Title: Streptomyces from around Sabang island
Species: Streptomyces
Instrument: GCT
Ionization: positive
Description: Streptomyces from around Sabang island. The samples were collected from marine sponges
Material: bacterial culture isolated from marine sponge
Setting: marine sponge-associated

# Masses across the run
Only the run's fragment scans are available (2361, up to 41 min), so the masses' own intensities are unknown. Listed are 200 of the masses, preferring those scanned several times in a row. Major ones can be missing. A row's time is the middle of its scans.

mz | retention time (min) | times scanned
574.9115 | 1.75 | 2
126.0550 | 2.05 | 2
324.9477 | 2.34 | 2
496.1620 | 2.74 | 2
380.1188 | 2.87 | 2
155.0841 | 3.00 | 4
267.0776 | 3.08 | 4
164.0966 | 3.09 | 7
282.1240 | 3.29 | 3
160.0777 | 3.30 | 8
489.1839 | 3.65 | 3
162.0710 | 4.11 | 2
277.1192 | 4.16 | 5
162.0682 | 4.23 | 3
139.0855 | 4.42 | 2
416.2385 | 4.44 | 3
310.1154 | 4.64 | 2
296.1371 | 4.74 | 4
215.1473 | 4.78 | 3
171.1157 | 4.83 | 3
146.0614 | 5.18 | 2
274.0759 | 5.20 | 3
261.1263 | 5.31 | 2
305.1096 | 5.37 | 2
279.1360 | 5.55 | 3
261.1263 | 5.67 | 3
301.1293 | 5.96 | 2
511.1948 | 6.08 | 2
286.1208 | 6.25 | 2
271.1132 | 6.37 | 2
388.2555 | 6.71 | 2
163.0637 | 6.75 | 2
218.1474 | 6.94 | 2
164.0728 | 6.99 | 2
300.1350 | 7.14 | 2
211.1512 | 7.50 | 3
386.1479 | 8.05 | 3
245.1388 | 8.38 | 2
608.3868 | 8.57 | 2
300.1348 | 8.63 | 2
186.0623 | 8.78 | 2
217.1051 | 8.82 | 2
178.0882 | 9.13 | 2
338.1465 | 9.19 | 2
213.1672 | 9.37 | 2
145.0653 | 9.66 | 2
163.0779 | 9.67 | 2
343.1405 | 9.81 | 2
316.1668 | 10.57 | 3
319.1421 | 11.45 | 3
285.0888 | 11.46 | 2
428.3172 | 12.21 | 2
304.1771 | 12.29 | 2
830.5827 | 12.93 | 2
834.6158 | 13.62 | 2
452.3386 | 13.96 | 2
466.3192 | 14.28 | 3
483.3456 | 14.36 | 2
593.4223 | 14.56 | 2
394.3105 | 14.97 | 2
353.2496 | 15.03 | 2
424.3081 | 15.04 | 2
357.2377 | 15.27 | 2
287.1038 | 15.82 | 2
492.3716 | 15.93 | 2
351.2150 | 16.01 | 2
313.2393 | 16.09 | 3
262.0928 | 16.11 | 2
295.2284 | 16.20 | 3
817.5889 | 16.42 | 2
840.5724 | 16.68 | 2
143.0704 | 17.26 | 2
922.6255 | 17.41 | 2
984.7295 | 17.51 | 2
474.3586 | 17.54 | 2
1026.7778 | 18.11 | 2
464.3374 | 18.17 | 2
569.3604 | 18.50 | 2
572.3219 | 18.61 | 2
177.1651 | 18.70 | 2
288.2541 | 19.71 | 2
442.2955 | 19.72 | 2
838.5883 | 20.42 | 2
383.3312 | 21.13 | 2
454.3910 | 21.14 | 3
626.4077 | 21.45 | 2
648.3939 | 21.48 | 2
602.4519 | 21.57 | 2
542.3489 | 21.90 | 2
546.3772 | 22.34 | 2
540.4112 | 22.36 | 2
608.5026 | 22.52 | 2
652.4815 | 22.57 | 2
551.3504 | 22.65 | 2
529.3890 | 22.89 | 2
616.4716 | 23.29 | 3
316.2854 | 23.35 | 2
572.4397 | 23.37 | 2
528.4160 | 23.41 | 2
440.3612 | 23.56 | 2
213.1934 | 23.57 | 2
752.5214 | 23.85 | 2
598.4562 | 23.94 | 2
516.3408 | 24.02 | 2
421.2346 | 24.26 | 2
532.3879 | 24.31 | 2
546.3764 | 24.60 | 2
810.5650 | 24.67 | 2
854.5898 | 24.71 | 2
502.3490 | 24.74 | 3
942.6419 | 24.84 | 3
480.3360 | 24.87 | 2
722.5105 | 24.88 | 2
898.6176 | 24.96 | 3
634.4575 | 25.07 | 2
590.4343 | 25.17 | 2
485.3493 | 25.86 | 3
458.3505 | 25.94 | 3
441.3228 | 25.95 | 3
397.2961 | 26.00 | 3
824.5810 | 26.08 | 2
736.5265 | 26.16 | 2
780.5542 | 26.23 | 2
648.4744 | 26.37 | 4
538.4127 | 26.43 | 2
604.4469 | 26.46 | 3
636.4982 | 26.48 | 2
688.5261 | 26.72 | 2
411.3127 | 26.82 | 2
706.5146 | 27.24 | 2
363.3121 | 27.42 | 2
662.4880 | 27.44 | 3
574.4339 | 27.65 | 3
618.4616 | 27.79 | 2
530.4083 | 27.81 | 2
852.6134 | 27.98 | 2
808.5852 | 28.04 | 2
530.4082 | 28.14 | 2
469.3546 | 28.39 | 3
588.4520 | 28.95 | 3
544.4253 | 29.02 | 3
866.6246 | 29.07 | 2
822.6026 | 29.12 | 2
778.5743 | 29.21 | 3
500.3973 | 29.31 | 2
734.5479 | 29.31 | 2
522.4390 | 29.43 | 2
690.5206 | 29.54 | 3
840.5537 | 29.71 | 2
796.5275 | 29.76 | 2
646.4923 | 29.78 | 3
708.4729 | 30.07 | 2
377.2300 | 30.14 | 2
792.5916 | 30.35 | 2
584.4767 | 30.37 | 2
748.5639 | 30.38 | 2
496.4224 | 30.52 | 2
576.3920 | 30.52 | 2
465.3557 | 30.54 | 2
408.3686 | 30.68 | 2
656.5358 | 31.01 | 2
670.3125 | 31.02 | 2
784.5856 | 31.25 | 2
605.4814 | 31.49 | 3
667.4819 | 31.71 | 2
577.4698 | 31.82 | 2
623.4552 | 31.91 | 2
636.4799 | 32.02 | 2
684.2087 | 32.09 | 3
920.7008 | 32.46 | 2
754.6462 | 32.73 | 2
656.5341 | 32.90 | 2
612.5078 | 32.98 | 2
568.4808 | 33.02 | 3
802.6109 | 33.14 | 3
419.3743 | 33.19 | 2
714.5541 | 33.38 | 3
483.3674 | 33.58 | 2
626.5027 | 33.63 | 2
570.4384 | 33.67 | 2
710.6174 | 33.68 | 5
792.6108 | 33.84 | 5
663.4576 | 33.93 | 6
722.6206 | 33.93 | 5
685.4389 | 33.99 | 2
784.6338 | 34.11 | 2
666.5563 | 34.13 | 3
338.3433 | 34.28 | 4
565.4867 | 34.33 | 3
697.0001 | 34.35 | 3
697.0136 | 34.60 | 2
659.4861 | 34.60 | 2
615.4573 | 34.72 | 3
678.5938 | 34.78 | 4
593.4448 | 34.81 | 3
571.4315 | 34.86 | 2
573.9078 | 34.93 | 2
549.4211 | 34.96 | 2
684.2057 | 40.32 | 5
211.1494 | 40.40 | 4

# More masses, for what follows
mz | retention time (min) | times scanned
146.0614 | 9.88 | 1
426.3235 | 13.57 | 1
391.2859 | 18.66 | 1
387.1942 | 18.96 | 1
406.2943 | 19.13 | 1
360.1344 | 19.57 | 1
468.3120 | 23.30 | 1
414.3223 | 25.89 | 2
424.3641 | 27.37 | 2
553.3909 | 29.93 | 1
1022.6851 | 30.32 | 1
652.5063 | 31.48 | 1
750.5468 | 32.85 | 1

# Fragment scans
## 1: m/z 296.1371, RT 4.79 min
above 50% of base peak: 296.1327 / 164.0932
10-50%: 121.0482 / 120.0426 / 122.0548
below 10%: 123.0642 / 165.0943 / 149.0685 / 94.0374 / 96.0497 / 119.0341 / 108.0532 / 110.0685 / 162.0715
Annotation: [M+H]+ of C12H17N5O4. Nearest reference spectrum N6,N6-Dimethyladenosine, CN(C)c1ncnc2c1ncn2C1OC(CO)C(O)C1O; the fit is partial, so an isomer is as likely.
Assigned peaks: 296.1327 = C12H18N5O4+ precursor; 164.0932 = C7H10N5+; 119.0341 = C4H7O4+

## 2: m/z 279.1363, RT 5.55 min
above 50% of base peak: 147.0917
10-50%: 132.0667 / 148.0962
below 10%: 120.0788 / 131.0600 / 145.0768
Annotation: [M+H]+ of C14H18N2O4, probably alpha-ribazole, Cc1cc2ncn(C3OC(CO)C(O)C3O)c2cc1C. (p = 0.81).
Candidates for C14H18N2O4 [M+H]+, with the chance of each: 0.81 alpha-ribazole, Cc1cc2ncn(C3OC(CO)C(O)C3O)c2cc1C; 0.19 not listed
Assigned peaks: 147.0917 = C9H11N2+ (*n1cnc2cc(C)c(C)cc21); 132.0667 = C5H10NO3+; 131.0600 = C8H7N2+

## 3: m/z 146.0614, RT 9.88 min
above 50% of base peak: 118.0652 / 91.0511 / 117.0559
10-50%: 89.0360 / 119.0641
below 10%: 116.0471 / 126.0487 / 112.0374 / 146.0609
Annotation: Indole-3-carboxaldehyde, C9H7NO, [M+H]+, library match (level 2). SMILES c1cccc2[nH]cc(C=O)c12 The isomer Indole-4-carboxaldehyde (O=Cc1cccc2[nH]ccc12) fits about as well.
Assigned peaks: 146.0609 = C9H8NO+ precursor; 118.0652 = C8H8N+

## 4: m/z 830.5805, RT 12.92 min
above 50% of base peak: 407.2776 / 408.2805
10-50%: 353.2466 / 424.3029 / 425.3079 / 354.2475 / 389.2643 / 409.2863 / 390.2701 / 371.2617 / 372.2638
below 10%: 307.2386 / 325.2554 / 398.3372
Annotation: Tentatively 3-alpha-7-beta-12-keto, CC(CCC(=O)O)C1CCC2C3C(O)CC4CC(O)CCC4(C)C3CC(=O)C12C (C24H38O5, [2M+NH4]+). This ion alone may not settle the call. (p = 0.59).
Assigned peaks: 425.3079 = C28H41O3+; 424.3029 = C31H38N+; 408.2805 = C31H36+•; 354.2475 = C16H36NO7+; 353.2466 = C24H33O2+; 325.2554 = C23H33O+

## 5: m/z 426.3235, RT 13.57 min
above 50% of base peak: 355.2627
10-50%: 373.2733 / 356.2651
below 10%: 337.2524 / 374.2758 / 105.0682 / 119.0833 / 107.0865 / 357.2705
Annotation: cholic acid, CC(CCC(=O)O)C1CCC2C3C(O)CC4CC(O)CCC4(C)C3CC(O)C12C or a close isomer (C24H40O5, [M+NH4]+). (p = 0.96).
Candidates for C24H40O5 [M+NH4]+, with the chance of each: 0.22 cholic acid, CC(CCC(=O)O)C1CCC2C3C(O)CC4CC(O)CCC4(C)C3CC(O)C12C; 0.10 Muricholic acid, CC(CCC(=O)O)C1CCC2C3C(O)C(O)C4CC(O)CCC4(C)C3CCC12C; 0.07 CC(CCC(=O)O)C1C(O)CC2C3C(O)CC4CCCCC4(C)C3CC(O)C21C; 0.05 CC(CCC(=O)O)C1CC(O)C2C3CCC4CC(O)CCC4(C)C3C(O)CC12C; 0.04 1,3,12-Trihydroxycholan-24-oic acid, CC(CCC(=O)O)C1CCC2C3CCC4CC(O)CC(O)C4(C)C3CC(O)C12C; 0.52 not listed
Assigned peaks: 373.2733 = C24H37O3+; 355.2627 = C24H35O2+; 337.2524 = C24H33O+

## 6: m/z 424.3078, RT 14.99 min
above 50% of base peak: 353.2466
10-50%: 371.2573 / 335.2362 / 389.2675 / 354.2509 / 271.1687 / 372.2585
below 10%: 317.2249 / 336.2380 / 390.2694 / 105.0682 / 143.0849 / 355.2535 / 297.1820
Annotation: [M+NH4]+ of C24H38O5; probably 7-Ketodeoxycholic acid, CC(CCC(=O)O)C1CCC2C3C(=O)CC4CC(O)CCC4(C)C3CC(O)C12C or a near isomer. (p = 0.85).
Candidates for C24H38O5 [M+NH4]+, with the chance of each: 0.47 7-Ketodeoxycholic acid, CC(CCC(=O)O)C1CCC2C3C(=O)CC4CC(O)CCC4(C)C3CC(O)C12C; 0.53 not listed
Assigned peaks: 389.2675 = C24H37O4+; 371.2573 = C24H35O3+; 353.2466 = C24H33O2+; 335.2362 = C24H31O+

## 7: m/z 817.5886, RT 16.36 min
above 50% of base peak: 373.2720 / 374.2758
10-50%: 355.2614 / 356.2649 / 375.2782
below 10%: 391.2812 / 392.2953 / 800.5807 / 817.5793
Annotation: [2M+H]+ of cholic acid (C24H40O5); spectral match. CC(CCC(=O)O)C1CCC2C3C(O)CC4CC(O)CCC4(C)C3CC(O)C12C Could also be Muricholic acid (CC(CCC(=O)O)C1CCC2C3C(O)C(O)C4CC(O)CCC4(C)C3CCC12C).
Assigned peaks: 817.5793 = C48H81O10+ precursor; 373.2720 = C24H37O3+

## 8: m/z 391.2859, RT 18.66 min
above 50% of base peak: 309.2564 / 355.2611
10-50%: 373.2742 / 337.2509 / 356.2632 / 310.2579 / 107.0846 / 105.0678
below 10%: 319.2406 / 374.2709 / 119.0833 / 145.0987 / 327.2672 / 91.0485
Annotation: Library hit: 12-Ketolithocholic acid; C24H38O4; [M+H]+; CC(CCC(=O)O)C1CCC2C3CCC4CC(O)CCC4(C)C3CC(=O)C12C.
Assigned peaks: 373.2742 = C24H37O3+; 327.2672 = C23H35O+; 319.2406 = C24H31+; 309.2564 = C23H33+

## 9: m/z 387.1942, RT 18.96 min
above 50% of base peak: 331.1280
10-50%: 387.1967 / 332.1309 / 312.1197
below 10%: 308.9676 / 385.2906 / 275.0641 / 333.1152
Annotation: Tentatively C#CCCCCC(=O)NC(=O)CC(NC(=O)CCc1ccc(C)cc1)C(=O)O or a related isomer (C21H26N2O5, [M+H]+). (p = 0.58).
Candidates for C21H26N2O5 [M+H]+, with the chance of each: 0.31 C#CCCCCC(=O)NC(=O)CC(NC(=O)CCc1ccc(C)cc1)C(=O)O; 0.69 not listed
Assigned peaks: 387.1967 = C21H27N2O5+ precursor; 331.1280 = C17H19N2O5+

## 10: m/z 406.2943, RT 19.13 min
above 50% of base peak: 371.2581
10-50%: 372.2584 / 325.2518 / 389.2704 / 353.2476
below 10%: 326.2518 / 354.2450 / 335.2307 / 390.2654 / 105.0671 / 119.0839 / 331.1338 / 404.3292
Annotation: Tentatively 3,12-Diketocholanic acid, CC(CCC(=O)O)C1CCC2C3CCC4CC(=O)CCC4(C)C3CC(=O)C12C (C24H36O4, [M+NH4]+). (p = 0.60).
Candidates for C24H36O4 [M+NH4]+, with the chance of each: 0.60 3,12-Diketocholanic acid, CC(CCC(=O)O)C1CCC2C3CCC4CC(=O)CCC4(C)C3CC(=O)C12C; 0.08 3,7-Diketocholanic acid, CC(CCC(=O)O)C1CCC2C3C(=O)CC4CC(=O)CCC4(C)C3CCC12C; 0.03 3,6-Diketocholanic acid, CC(CCC(=O)O)C1CCC2C3CC(=O)C4CC(=O)CCC4(C)C3CCC12C; 0.03 7,12-Dioxo-5beta-cholan-24-oic acid, CC(CCC(=O)O)C1CCC2C3C(=O)CC4CCCCC4(C)C3CC(=O)C12C; 0.26 not listed
Assigned peaks: 390.2654 = C23H36NO4+; 389.2704 = C24H37O4+; 371.2581 = C24H35O3+; 354.2450 = C23H32NO2+; 353.2476 = C24H33O2+; 325.2518 = C23H33O+

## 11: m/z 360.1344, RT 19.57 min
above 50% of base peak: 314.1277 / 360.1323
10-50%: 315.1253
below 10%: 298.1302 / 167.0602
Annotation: Tentatively O=C(NC(Cc1ccccc1)C(=O)O)c1nccc2c1[nH]c1ccccc12 (C21H17N3O3, [M+H]+). (p = 0.58).
Candidates for C21H17N3O3 [M+H]+, with the chance of each: 0.58 O=C(NC(Cc1ccccc1)C(=O)O)c1nccc2c1[nH]c1ccccc12; 0.04 O=C(NC(Cc1ccccc1)C(=O)O)c1cc2c(cn1)[nH]c1ccccc12; 0.38 not listed
Assigned peaks: 360.1323 = C21H18N3O3+ precursor; 314.1277 = C20H16N3O+

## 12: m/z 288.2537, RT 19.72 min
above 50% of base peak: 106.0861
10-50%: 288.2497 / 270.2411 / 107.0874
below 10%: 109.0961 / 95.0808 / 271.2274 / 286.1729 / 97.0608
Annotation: Tentatively Lauryl diethanolamide, CCCCCCCCCCCC(=O)N(CCO)CCO or a related isomer (C16H33NO3, [M+H]+). (p = 0.65). Class: Fatty Acyls.
Candidates for C16H33NO3 [M+H]+, with the chance of each: 0.43 Lauryl diethanolamide, CCCCCCCCCCCC(=O)N(CCO)CCO; 0.57 not listed
Assigned peaks: 106.0861 = C4H12NO2+

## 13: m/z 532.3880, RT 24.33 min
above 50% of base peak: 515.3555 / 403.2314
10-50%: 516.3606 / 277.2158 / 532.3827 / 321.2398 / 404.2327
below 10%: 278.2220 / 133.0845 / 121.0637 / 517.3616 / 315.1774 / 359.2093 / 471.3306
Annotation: Tentatively CC(C)(C)CC(C)(C)c1ccc(OCCOCCOCCOCCOCCOCCOCCO)cc1 (C28H50O8, [M+NH4]+). (p = 0.62).
Candidates for C28H50O8 [M+NH4]+, with the chance of each: 0.62 CC(C)(C)CC(C)(C)c1ccc(OCCOCCOCCOCCOCCOCCOCCO)cc1; 0.03 CCCCCC(C)(C)c1ccc(OCCOCCOCCOCCOCCOCCOCCO)cc1; 0.35 not listed
Assigned peaks: 532.3827 = C28H54NO8+ precursor; 515.3555 = C28H51O8+; 403.2314 = C20H35O8+; 359.2093 = C18H31O7+; 277.2158 = C18H29O2+

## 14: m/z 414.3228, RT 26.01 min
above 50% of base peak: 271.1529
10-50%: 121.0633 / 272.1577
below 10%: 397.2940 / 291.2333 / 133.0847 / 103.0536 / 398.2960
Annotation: Tentatively CCCCCCC(C)(C)c1ccc(OCCOCCOCCOCCO)cc1 or a related isomer (C23H40O5, [M+NH4]+). (p = 0.51).
Candidates for C23H40O5 [M+NH4]+, with the chance of each: 0.41 CCCCCCC(C)(C)c1ccc(OCCOCCOCCOCCO)cc1; 0.59 not listed
Assigned peaks: 397.2940 = C23H41O5+; 271.1529 = C14H23O5+

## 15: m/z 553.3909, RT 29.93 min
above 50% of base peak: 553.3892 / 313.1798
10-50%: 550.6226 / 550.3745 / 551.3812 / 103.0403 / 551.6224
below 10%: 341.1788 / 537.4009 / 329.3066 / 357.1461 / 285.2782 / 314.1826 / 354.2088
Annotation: Tentatively CCCCCCCCCCCCOC(=O)CCSCCC(=O)OCCCCCCC(O)CCCCC or a related isomer (C30H58O5S, [M+Na]+). This ion alone may not settle the call. (p = 0.68).
Assigned peaks: 553.3892 = C30H58NaO5S+ precursor; 341.1788 = C16H30NaO4S+; 329.3066 = C20H41O3+; 313.1798 = C15H30NaO3S+; 285.2782 = C18H37O2+; 103.0403 = C4H7O3+

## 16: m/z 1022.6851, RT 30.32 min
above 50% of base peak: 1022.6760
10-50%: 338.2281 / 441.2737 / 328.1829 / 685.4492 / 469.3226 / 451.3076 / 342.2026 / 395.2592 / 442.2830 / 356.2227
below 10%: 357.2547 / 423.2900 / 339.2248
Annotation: [M+H]+ of C52H91N7O13; probably Surfactin B, CC(C)CCCCCCCCC1CC(=O)NC(CCC(=O)O)C(=O)NC(CC(C)C)C(=O)NC(CC(C)C)C(=O)NC(C(C)C)C(=O)NC(CC(=O)O)C(=O)NC(CC(C)C)C(=O)NC(CC(C)C)C(=O)O1 or a near isomer. (p = 0.75). Class: Peptidomimetics.
Candidates for C52H91N7O13 [M+H]+, with the chance of each: 0.43 Surfactin B, CC(C)CCCCCCCCC1CC(=O)NC(CCC(=O)O)C(=O)NC(CC(C)C)C(=O)NC(CC(C)C)C(=O)NC(C(C)C)C(=O)NC(CC(=O)O)C(=O)NC(CC(C)C)C(=O)NC(CC(C)C)C(=O)O1; 0.17 Surfactin, CCCCCCCCCCCC1CC(=O)NC(CCC(=O)O)C(=O)NC(CC(C)C)C(=O)NC(CC(C)C)C(=O)NC(C(C)C)C(=O)NC(CC(=O)O)C(=O)NC(CC(C)C)C(=O)NC(CC(C)C)C(=O)O1; 0.40 not listed
Assigned peaks: 1022.6760 = C52H92N7O13+ precursor; 357.2547 = C22H33N2O2+; 339.2248 = C13H31N4O6+

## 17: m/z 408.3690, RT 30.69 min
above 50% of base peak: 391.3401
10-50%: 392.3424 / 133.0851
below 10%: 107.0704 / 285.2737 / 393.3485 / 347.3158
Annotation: Tentatively 2-[2-[2-(2-tetradecoxyethoxy)ethoxy]ethoxy]ethanol, CCCCCCCCCCCCCCOCCOCCOCCOCCO or a related isomer (C22H46O5, [M+NH4]+). (p = 0.61). Class: Organooxygen compounds.
Assigned peaks: 391.3401 = C22H47O5+; 107.0704 = C4H11O3+

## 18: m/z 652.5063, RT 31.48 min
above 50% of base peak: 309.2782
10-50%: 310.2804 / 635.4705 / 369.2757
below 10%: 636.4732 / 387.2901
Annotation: Tentatively CCCCCCCCC=CCCCCCCCC(=O)OCCOCCOCCOCCOCCOCCOCCOCCO or a related isomer (C34H66O10, [M+NH4]+). (p = 0.59). Class: Fatty Acyls.
Assigned peaks: 635.4705 = C34H67O10+; 309.2782 = C20H37O2+

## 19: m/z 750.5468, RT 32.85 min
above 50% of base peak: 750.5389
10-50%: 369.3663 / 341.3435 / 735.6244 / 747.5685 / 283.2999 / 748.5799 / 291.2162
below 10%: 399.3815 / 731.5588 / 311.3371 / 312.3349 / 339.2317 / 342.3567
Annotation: A weak lead: PE 38:4, C43H78NO8P, [M+H-H2O]+.

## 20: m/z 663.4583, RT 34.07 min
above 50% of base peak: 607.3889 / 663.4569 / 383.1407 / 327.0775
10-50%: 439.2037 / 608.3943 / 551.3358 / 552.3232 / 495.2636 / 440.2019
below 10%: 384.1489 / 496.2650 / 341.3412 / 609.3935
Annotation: C42H63O4P, [M+H]+: Tris(2,4-di-tert-butylphenyl)phosphate or an isomer (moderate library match). c1(C(C)(C)C)cc(C(C)(C)C)ccc1OP(=O)(Oc1ccc(C(C)(C)C)cc1C(C)(C)C)Oc1ccc(C(C)(C)C)cc1C(C)(C)C.
Assigned peaks: 663.4569 = C42H64O4P+ precursor; 607.3889 = C38H56O4P+; 495.2636 = C30H40O4P+; 439.2037 = C26H32O4P+; 383.1407 = C22H24O4P+; 327.0775 = C18H16O4P+

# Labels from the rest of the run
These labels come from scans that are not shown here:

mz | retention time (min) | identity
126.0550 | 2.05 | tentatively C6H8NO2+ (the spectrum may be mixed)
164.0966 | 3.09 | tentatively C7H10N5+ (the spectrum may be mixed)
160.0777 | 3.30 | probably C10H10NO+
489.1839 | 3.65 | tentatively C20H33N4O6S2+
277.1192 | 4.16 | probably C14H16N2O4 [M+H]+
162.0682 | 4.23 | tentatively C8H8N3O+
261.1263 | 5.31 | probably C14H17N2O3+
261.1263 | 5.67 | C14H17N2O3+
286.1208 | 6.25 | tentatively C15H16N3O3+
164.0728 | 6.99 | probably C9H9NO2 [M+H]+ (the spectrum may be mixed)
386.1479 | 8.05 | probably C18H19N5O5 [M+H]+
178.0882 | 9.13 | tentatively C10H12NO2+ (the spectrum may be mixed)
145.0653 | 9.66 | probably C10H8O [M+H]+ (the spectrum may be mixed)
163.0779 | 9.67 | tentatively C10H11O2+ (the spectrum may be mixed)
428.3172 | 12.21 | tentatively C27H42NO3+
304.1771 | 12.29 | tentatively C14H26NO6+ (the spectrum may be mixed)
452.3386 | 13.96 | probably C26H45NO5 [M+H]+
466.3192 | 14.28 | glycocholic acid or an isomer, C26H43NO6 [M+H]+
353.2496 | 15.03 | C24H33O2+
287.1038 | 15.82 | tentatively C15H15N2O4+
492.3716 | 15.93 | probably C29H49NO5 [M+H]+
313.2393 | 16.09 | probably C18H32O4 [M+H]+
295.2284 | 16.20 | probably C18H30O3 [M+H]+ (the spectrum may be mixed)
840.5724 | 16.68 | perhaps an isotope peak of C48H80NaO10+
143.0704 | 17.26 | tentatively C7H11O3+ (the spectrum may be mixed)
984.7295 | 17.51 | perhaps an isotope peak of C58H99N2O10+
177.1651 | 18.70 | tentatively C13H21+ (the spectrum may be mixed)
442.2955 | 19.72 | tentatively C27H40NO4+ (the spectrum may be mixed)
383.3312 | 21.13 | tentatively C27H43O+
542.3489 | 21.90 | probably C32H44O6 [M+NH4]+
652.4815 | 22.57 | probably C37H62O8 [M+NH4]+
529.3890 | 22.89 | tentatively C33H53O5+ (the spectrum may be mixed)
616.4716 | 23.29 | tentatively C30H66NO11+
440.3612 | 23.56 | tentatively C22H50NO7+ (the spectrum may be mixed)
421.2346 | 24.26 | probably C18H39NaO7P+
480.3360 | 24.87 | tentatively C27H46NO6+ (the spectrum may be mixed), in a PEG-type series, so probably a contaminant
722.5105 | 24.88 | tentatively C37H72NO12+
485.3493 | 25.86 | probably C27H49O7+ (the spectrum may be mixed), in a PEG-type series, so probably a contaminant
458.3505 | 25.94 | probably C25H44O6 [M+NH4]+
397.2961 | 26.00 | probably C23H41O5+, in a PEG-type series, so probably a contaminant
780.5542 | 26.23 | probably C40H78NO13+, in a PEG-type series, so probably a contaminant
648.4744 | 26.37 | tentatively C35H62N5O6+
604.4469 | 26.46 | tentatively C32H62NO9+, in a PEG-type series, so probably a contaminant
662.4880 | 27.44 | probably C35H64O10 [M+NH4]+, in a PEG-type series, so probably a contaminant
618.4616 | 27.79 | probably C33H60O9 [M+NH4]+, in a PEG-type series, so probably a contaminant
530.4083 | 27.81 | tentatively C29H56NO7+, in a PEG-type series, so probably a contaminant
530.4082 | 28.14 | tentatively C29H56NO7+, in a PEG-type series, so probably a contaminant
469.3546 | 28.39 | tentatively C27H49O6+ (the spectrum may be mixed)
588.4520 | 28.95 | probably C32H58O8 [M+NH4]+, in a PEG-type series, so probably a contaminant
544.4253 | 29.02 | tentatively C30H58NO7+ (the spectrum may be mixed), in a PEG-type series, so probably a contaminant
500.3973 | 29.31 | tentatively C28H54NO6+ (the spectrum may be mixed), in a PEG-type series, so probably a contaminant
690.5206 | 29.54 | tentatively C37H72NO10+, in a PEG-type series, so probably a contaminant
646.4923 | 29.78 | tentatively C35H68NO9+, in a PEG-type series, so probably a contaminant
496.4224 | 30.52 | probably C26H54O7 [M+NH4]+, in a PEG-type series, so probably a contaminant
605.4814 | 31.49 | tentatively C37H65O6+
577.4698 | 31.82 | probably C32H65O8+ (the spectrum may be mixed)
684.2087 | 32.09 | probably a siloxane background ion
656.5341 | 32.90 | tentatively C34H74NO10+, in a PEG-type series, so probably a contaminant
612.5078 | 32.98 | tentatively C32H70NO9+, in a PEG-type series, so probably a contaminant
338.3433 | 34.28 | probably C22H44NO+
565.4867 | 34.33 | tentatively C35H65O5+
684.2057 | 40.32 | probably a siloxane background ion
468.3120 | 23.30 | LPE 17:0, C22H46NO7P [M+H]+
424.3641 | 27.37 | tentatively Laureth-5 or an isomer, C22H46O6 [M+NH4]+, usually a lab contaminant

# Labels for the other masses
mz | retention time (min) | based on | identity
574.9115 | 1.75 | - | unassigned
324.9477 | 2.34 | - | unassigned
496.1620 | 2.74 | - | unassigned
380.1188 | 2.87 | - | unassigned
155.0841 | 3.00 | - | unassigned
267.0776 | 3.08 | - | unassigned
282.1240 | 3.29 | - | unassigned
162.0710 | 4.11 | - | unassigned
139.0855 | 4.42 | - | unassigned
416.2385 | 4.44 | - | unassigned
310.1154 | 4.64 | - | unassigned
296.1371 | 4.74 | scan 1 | tentatively N6,N6-Dimethyladenosine or an isomer, C12H17N5O4 [M+H]+
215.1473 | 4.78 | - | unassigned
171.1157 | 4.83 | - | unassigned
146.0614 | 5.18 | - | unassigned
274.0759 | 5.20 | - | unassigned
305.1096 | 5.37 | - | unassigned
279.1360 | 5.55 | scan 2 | likely alpha-ribazole, C14H18N2O4 [M+H]+
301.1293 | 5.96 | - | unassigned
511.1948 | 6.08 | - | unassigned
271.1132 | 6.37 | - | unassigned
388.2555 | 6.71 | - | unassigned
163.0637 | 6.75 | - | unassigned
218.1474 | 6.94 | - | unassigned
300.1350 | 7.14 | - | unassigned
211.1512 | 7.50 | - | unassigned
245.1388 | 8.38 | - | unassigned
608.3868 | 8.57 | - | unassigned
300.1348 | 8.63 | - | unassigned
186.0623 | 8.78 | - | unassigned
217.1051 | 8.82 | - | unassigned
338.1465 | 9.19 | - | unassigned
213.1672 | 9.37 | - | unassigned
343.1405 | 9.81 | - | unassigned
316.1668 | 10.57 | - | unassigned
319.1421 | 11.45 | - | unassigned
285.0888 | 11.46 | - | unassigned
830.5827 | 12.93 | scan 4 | tentatively 3-alpha-7-beta-12-keto, C24H38O5 [2M+NH4]+
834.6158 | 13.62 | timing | probably [2M+NH4]+ of the molecule that gives 426.3235 (cholic acid or an isomer)
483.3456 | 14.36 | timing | probably [M+NH4]+ of the molecule that gives 466.3192 (glycocholic acid or an isomer)
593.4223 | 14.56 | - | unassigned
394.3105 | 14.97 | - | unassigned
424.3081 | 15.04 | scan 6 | likely 7-Ketodeoxycholic acid or an isomer, C24H38O5 [M+NH4]+
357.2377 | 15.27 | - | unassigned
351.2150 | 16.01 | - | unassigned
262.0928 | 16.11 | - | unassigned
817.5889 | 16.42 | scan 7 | putatively cholic acid or an isomer, C24H40O5 [2M+H]+
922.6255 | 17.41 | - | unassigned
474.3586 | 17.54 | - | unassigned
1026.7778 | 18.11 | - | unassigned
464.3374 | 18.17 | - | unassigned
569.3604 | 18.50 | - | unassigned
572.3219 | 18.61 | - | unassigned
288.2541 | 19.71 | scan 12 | tentatively Lauryl diethanolamide or an isomer, C16H33NO3 [M+H]+, usually a lab contaminant
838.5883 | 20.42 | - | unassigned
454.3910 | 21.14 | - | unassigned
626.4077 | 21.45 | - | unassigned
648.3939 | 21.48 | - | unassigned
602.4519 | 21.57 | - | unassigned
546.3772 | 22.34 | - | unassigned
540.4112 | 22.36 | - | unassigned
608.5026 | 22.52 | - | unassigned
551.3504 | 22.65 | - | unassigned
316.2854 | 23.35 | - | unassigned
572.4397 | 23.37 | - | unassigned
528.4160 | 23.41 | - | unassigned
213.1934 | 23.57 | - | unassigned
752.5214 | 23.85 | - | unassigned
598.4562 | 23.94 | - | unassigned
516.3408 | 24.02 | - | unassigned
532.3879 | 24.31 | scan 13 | tentatively CC(C)(C)CC(C)(C)c1ccc(OCCOCCOCCOCCOCCOCCOCCO)cc1, C28H50O8 [M+NH4]+, usually a lab contaminant
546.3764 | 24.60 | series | likely an ethoxylated polymer, in a series with steps of C2H4O
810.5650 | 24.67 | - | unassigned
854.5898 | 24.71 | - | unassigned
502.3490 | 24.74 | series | likely an ethoxylated polymer, in a series with steps of C2H4O
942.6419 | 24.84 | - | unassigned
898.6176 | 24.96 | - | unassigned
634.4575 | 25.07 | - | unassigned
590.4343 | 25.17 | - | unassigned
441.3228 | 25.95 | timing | probably [M+H]+ of the molecule that gives 458.3505 (C25H44O6)
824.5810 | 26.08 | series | likely an ethoxylated polymer, in a series with steps of C2H4O
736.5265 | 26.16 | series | likely an ethoxylated polymer, in a series with steps of C2H4O
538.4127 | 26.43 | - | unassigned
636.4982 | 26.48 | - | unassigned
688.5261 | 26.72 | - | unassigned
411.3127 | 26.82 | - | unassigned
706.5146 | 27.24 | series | likely an ethoxylated polymer, in a series with steps of C2H4O
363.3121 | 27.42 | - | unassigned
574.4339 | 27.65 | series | likely an ethoxylated polymer, in a series with steps of C2H4O
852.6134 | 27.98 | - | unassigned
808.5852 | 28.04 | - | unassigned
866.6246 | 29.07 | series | likely an ethoxylated polymer, in a series with steps of C2H4O
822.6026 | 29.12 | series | likely an ethoxylated polymer, in a series with steps of C2H4O
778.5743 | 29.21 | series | likely an ethoxylated polymer, in a series with steps of C2H4O
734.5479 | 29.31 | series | likely an ethoxylated polymer, in a series with steps of C2H4O
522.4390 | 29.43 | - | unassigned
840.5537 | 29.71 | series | likely an ethoxylated polymer, in a series with steps of C2H4O
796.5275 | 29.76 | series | likely an ethoxylated polymer, in a series with steps of C2H4O
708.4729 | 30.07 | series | likely an ethoxylated polymer, in a series with steps of C2H4O
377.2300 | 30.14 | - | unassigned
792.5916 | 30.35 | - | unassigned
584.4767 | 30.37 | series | likely an ethoxylated polymer, in a series with steps of C2H4O
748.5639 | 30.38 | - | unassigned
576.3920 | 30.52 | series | likely an ethoxylated polymer, in a series with steps of C2H4O
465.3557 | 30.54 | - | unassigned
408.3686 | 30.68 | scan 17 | tentatively 2-[2-[2-(2-tetradecoxyethoxy)ethoxy]ethoxy]ethanol or an isomer, C22H46O5 [M+NH4]+, usually a lab contaminant
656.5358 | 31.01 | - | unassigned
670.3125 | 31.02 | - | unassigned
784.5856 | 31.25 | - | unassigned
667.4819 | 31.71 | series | likely an ethoxylated polymer, in a series with steps of C2H4O
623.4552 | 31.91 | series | likely an ethoxylated polymer, in a series with steps of C2H4O
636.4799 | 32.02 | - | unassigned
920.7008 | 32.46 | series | likely an ethoxylated polymer, in a series with steps of C2H4O
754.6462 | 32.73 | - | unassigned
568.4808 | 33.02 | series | likely an ethoxylated polymer, in a series with steps of C2H4O
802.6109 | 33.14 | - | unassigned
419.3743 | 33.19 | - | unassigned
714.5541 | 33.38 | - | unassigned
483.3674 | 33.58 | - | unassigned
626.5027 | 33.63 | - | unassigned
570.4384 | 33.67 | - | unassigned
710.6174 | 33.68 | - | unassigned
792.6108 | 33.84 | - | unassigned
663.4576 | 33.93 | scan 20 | tentatively Tris(2,4-di-tert-butylphenyl)phosphate or an isomer, C42H63O4P [M+H]+, usually a lab contaminant
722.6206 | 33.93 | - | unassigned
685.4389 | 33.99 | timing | probably [M+Na]+ of the molecule that gives 663.4576 (tentatively Tris(2,4-di-tert-butylphenyl)phosphate or an isomer), usually a lab contaminant
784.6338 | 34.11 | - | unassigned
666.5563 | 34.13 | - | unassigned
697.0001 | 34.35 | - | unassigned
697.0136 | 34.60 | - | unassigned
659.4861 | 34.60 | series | likely an ethoxylated polymer, in a series with steps of C2H4O
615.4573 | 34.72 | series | likely an ethoxylated polymer, in a series with steps of C2H4O
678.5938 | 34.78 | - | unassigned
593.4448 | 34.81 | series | likely an ethoxylated polymer, in a series with steps of C2H4O
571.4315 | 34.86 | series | likely an ethoxylated polymer, in a series with steps of C2H4O
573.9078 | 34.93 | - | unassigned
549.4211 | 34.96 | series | likely an ethoxylated polymer, in a series with steps of C2H4O
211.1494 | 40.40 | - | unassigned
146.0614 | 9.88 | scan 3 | putatively Indole-3-carboxaldehyde or an isomer, C9H7NO [M+H]+
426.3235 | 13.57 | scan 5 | cholic acid or an isomer, C24H40O5 [M+NH4]+
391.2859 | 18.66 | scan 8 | putatively 12-Ketolithocholic acid, C24H38O4 [M+H]+
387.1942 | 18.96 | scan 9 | tentatively C#CCCCCC(=O)NC(=O)CC(NC(=O)CCc1ccc(C)cc1)C(=O)O or an isomer, C21H26N2O5 [M+H]+
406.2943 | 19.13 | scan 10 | tentatively 3,12-Diketocholanic acid, C24H36O4 [M+NH4]+
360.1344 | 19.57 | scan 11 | tentatively O=C(NC(Cc1ccccc1)C(=O)O)c1nccc2c1[nH]c1ccccc12, C21H17N3O3 [M+H]+
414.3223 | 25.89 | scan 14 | tentatively CCCCCCC(C)(C)c1ccc(OCCOCCOCCOCCO)cc1 or an isomer, C23H40O5 [M+NH4]+, usually a lab contaminant
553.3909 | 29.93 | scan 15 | tentatively CCCCCCCCCCCCOC(=O)CCSCCC(=O)OCCCCCCC(O)CCCCC or an isomer, C30H58O5S [M+Na]+, usually a lab contaminant
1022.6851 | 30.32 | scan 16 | likely Surfactin B or an isomer, C52H91N7O13 [M+H]+
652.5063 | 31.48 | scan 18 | tentatively CCCCCCCCC=CCCCCCCCC(=O)OCCOCCOCCOCCOCCOCCOCCOCCO or an isomer, C34H66O10 [M+NH4]+, usually a lab contaminant
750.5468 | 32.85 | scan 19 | tentatively PE 38:4, C43H78NO8P [M+H-H2O]+

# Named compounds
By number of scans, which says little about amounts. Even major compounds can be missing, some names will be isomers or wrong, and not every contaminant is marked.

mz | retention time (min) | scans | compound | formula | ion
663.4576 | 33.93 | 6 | tentatively Tris(2,4-di-tert-butylphenyl)phosphate or an isomer, usually a lab contaminant | C42H63O4P | [M+H]+
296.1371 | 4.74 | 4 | tentatively N6,N6-Dimethyladenosine or an isomer | C12H17N5O4 | [M+H]+
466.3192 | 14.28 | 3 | glycocholic acid or an isomer | C26H43NO6 | [M+H]+
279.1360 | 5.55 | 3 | likely alpha-ribazole | C14H18N2O4 | [M+H]+
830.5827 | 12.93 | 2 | tentatively 3-alpha-7-beta-12-keto | C24H38O5 | [2M+NH4]+
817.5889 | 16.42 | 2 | putatively cholic acid or an isomer | C24H40O5 | [2M+H]+
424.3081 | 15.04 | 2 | likely 7-Ketodeoxycholic acid or an isomer | C24H38O5 | [M+NH4]+
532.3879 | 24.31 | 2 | tentatively CC(C)(C)CC(C)(C)c1ccc(OCCOCCOCCOCCOCCOCCOCCO)cc1, usually a lab contaminant | C28H50O8 | [M+NH4]+
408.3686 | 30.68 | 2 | tentatively 2-[2-[2-(2-tetradecoxyethoxy)ethoxy]ethoxy]ethanol or an isomer, usually a lab contaminant | C22H46O5 | [M+NH4]+
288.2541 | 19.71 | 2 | tentatively Lauryl diethanolamide or an isomer, usually a lab contaminant | C16H33NO3 | [M+H]+
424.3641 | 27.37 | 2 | tentatively Laureth-5 or an isomer, usually a lab contaminant | C22H46O6 | [M+NH4]+
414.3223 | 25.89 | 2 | tentatively CCCCCCC(C)(C)c1ccc(OCCOCCOCCOCCO)cc1 or an isomer, usually a lab contaminant | C23H40O5 | [M+NH4]+
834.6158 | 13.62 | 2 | cholic acid or an isomer | C24H40O5 | probably [2M+NH4]+
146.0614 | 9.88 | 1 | putatively Indole-3-carboxaldehyde or an isomer | C9H7NO | [M+H]+
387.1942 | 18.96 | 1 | tentatively C#CCCCCC(=O)NC(=O)CC(NC(=O)CCc1ccc(C)cc1)C(=O)O or an isomer | C21H26N2O5 | [M+H]+
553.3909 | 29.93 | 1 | tentatively CCCCCCCCCCCCOC(=O)CCSCCC(=O)OCCCCCCC(O)CCCCC or an isomer, usually a lab contaminant | C30H58O5S | [M+Na]+
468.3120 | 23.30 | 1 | LPE 17:0 | C22H46NO7P | [M+H]+
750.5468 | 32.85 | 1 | tentatively PE 38:4 | C43H78NO8P | [M+H-H2O]+
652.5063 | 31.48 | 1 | tentatively CCCCCCCCC=CCCCCCCCC(=O)OCCOCCOCCOCCOCCOCCOCCOCCO or an isomer, usually a lab contaminant | C34H66O10 | [M+NH4]+
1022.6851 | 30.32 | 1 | likely Surfactin B or an isomer | C52H91N7O13 | [M+H]+
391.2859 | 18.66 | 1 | putatively 12-Ketolithocholic acid | C24H38O4 | [M+H]+
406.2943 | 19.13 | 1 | tentatively 3,12-Diketocholanic acid | C24H36O4 | [M+NH4]+
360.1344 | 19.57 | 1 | tentatively O=C(NC(Cc1ccccc1)C(=O)O)c1nccc2c1[nH]c1ccccc12 | C21H17N3O3 | [M+H]+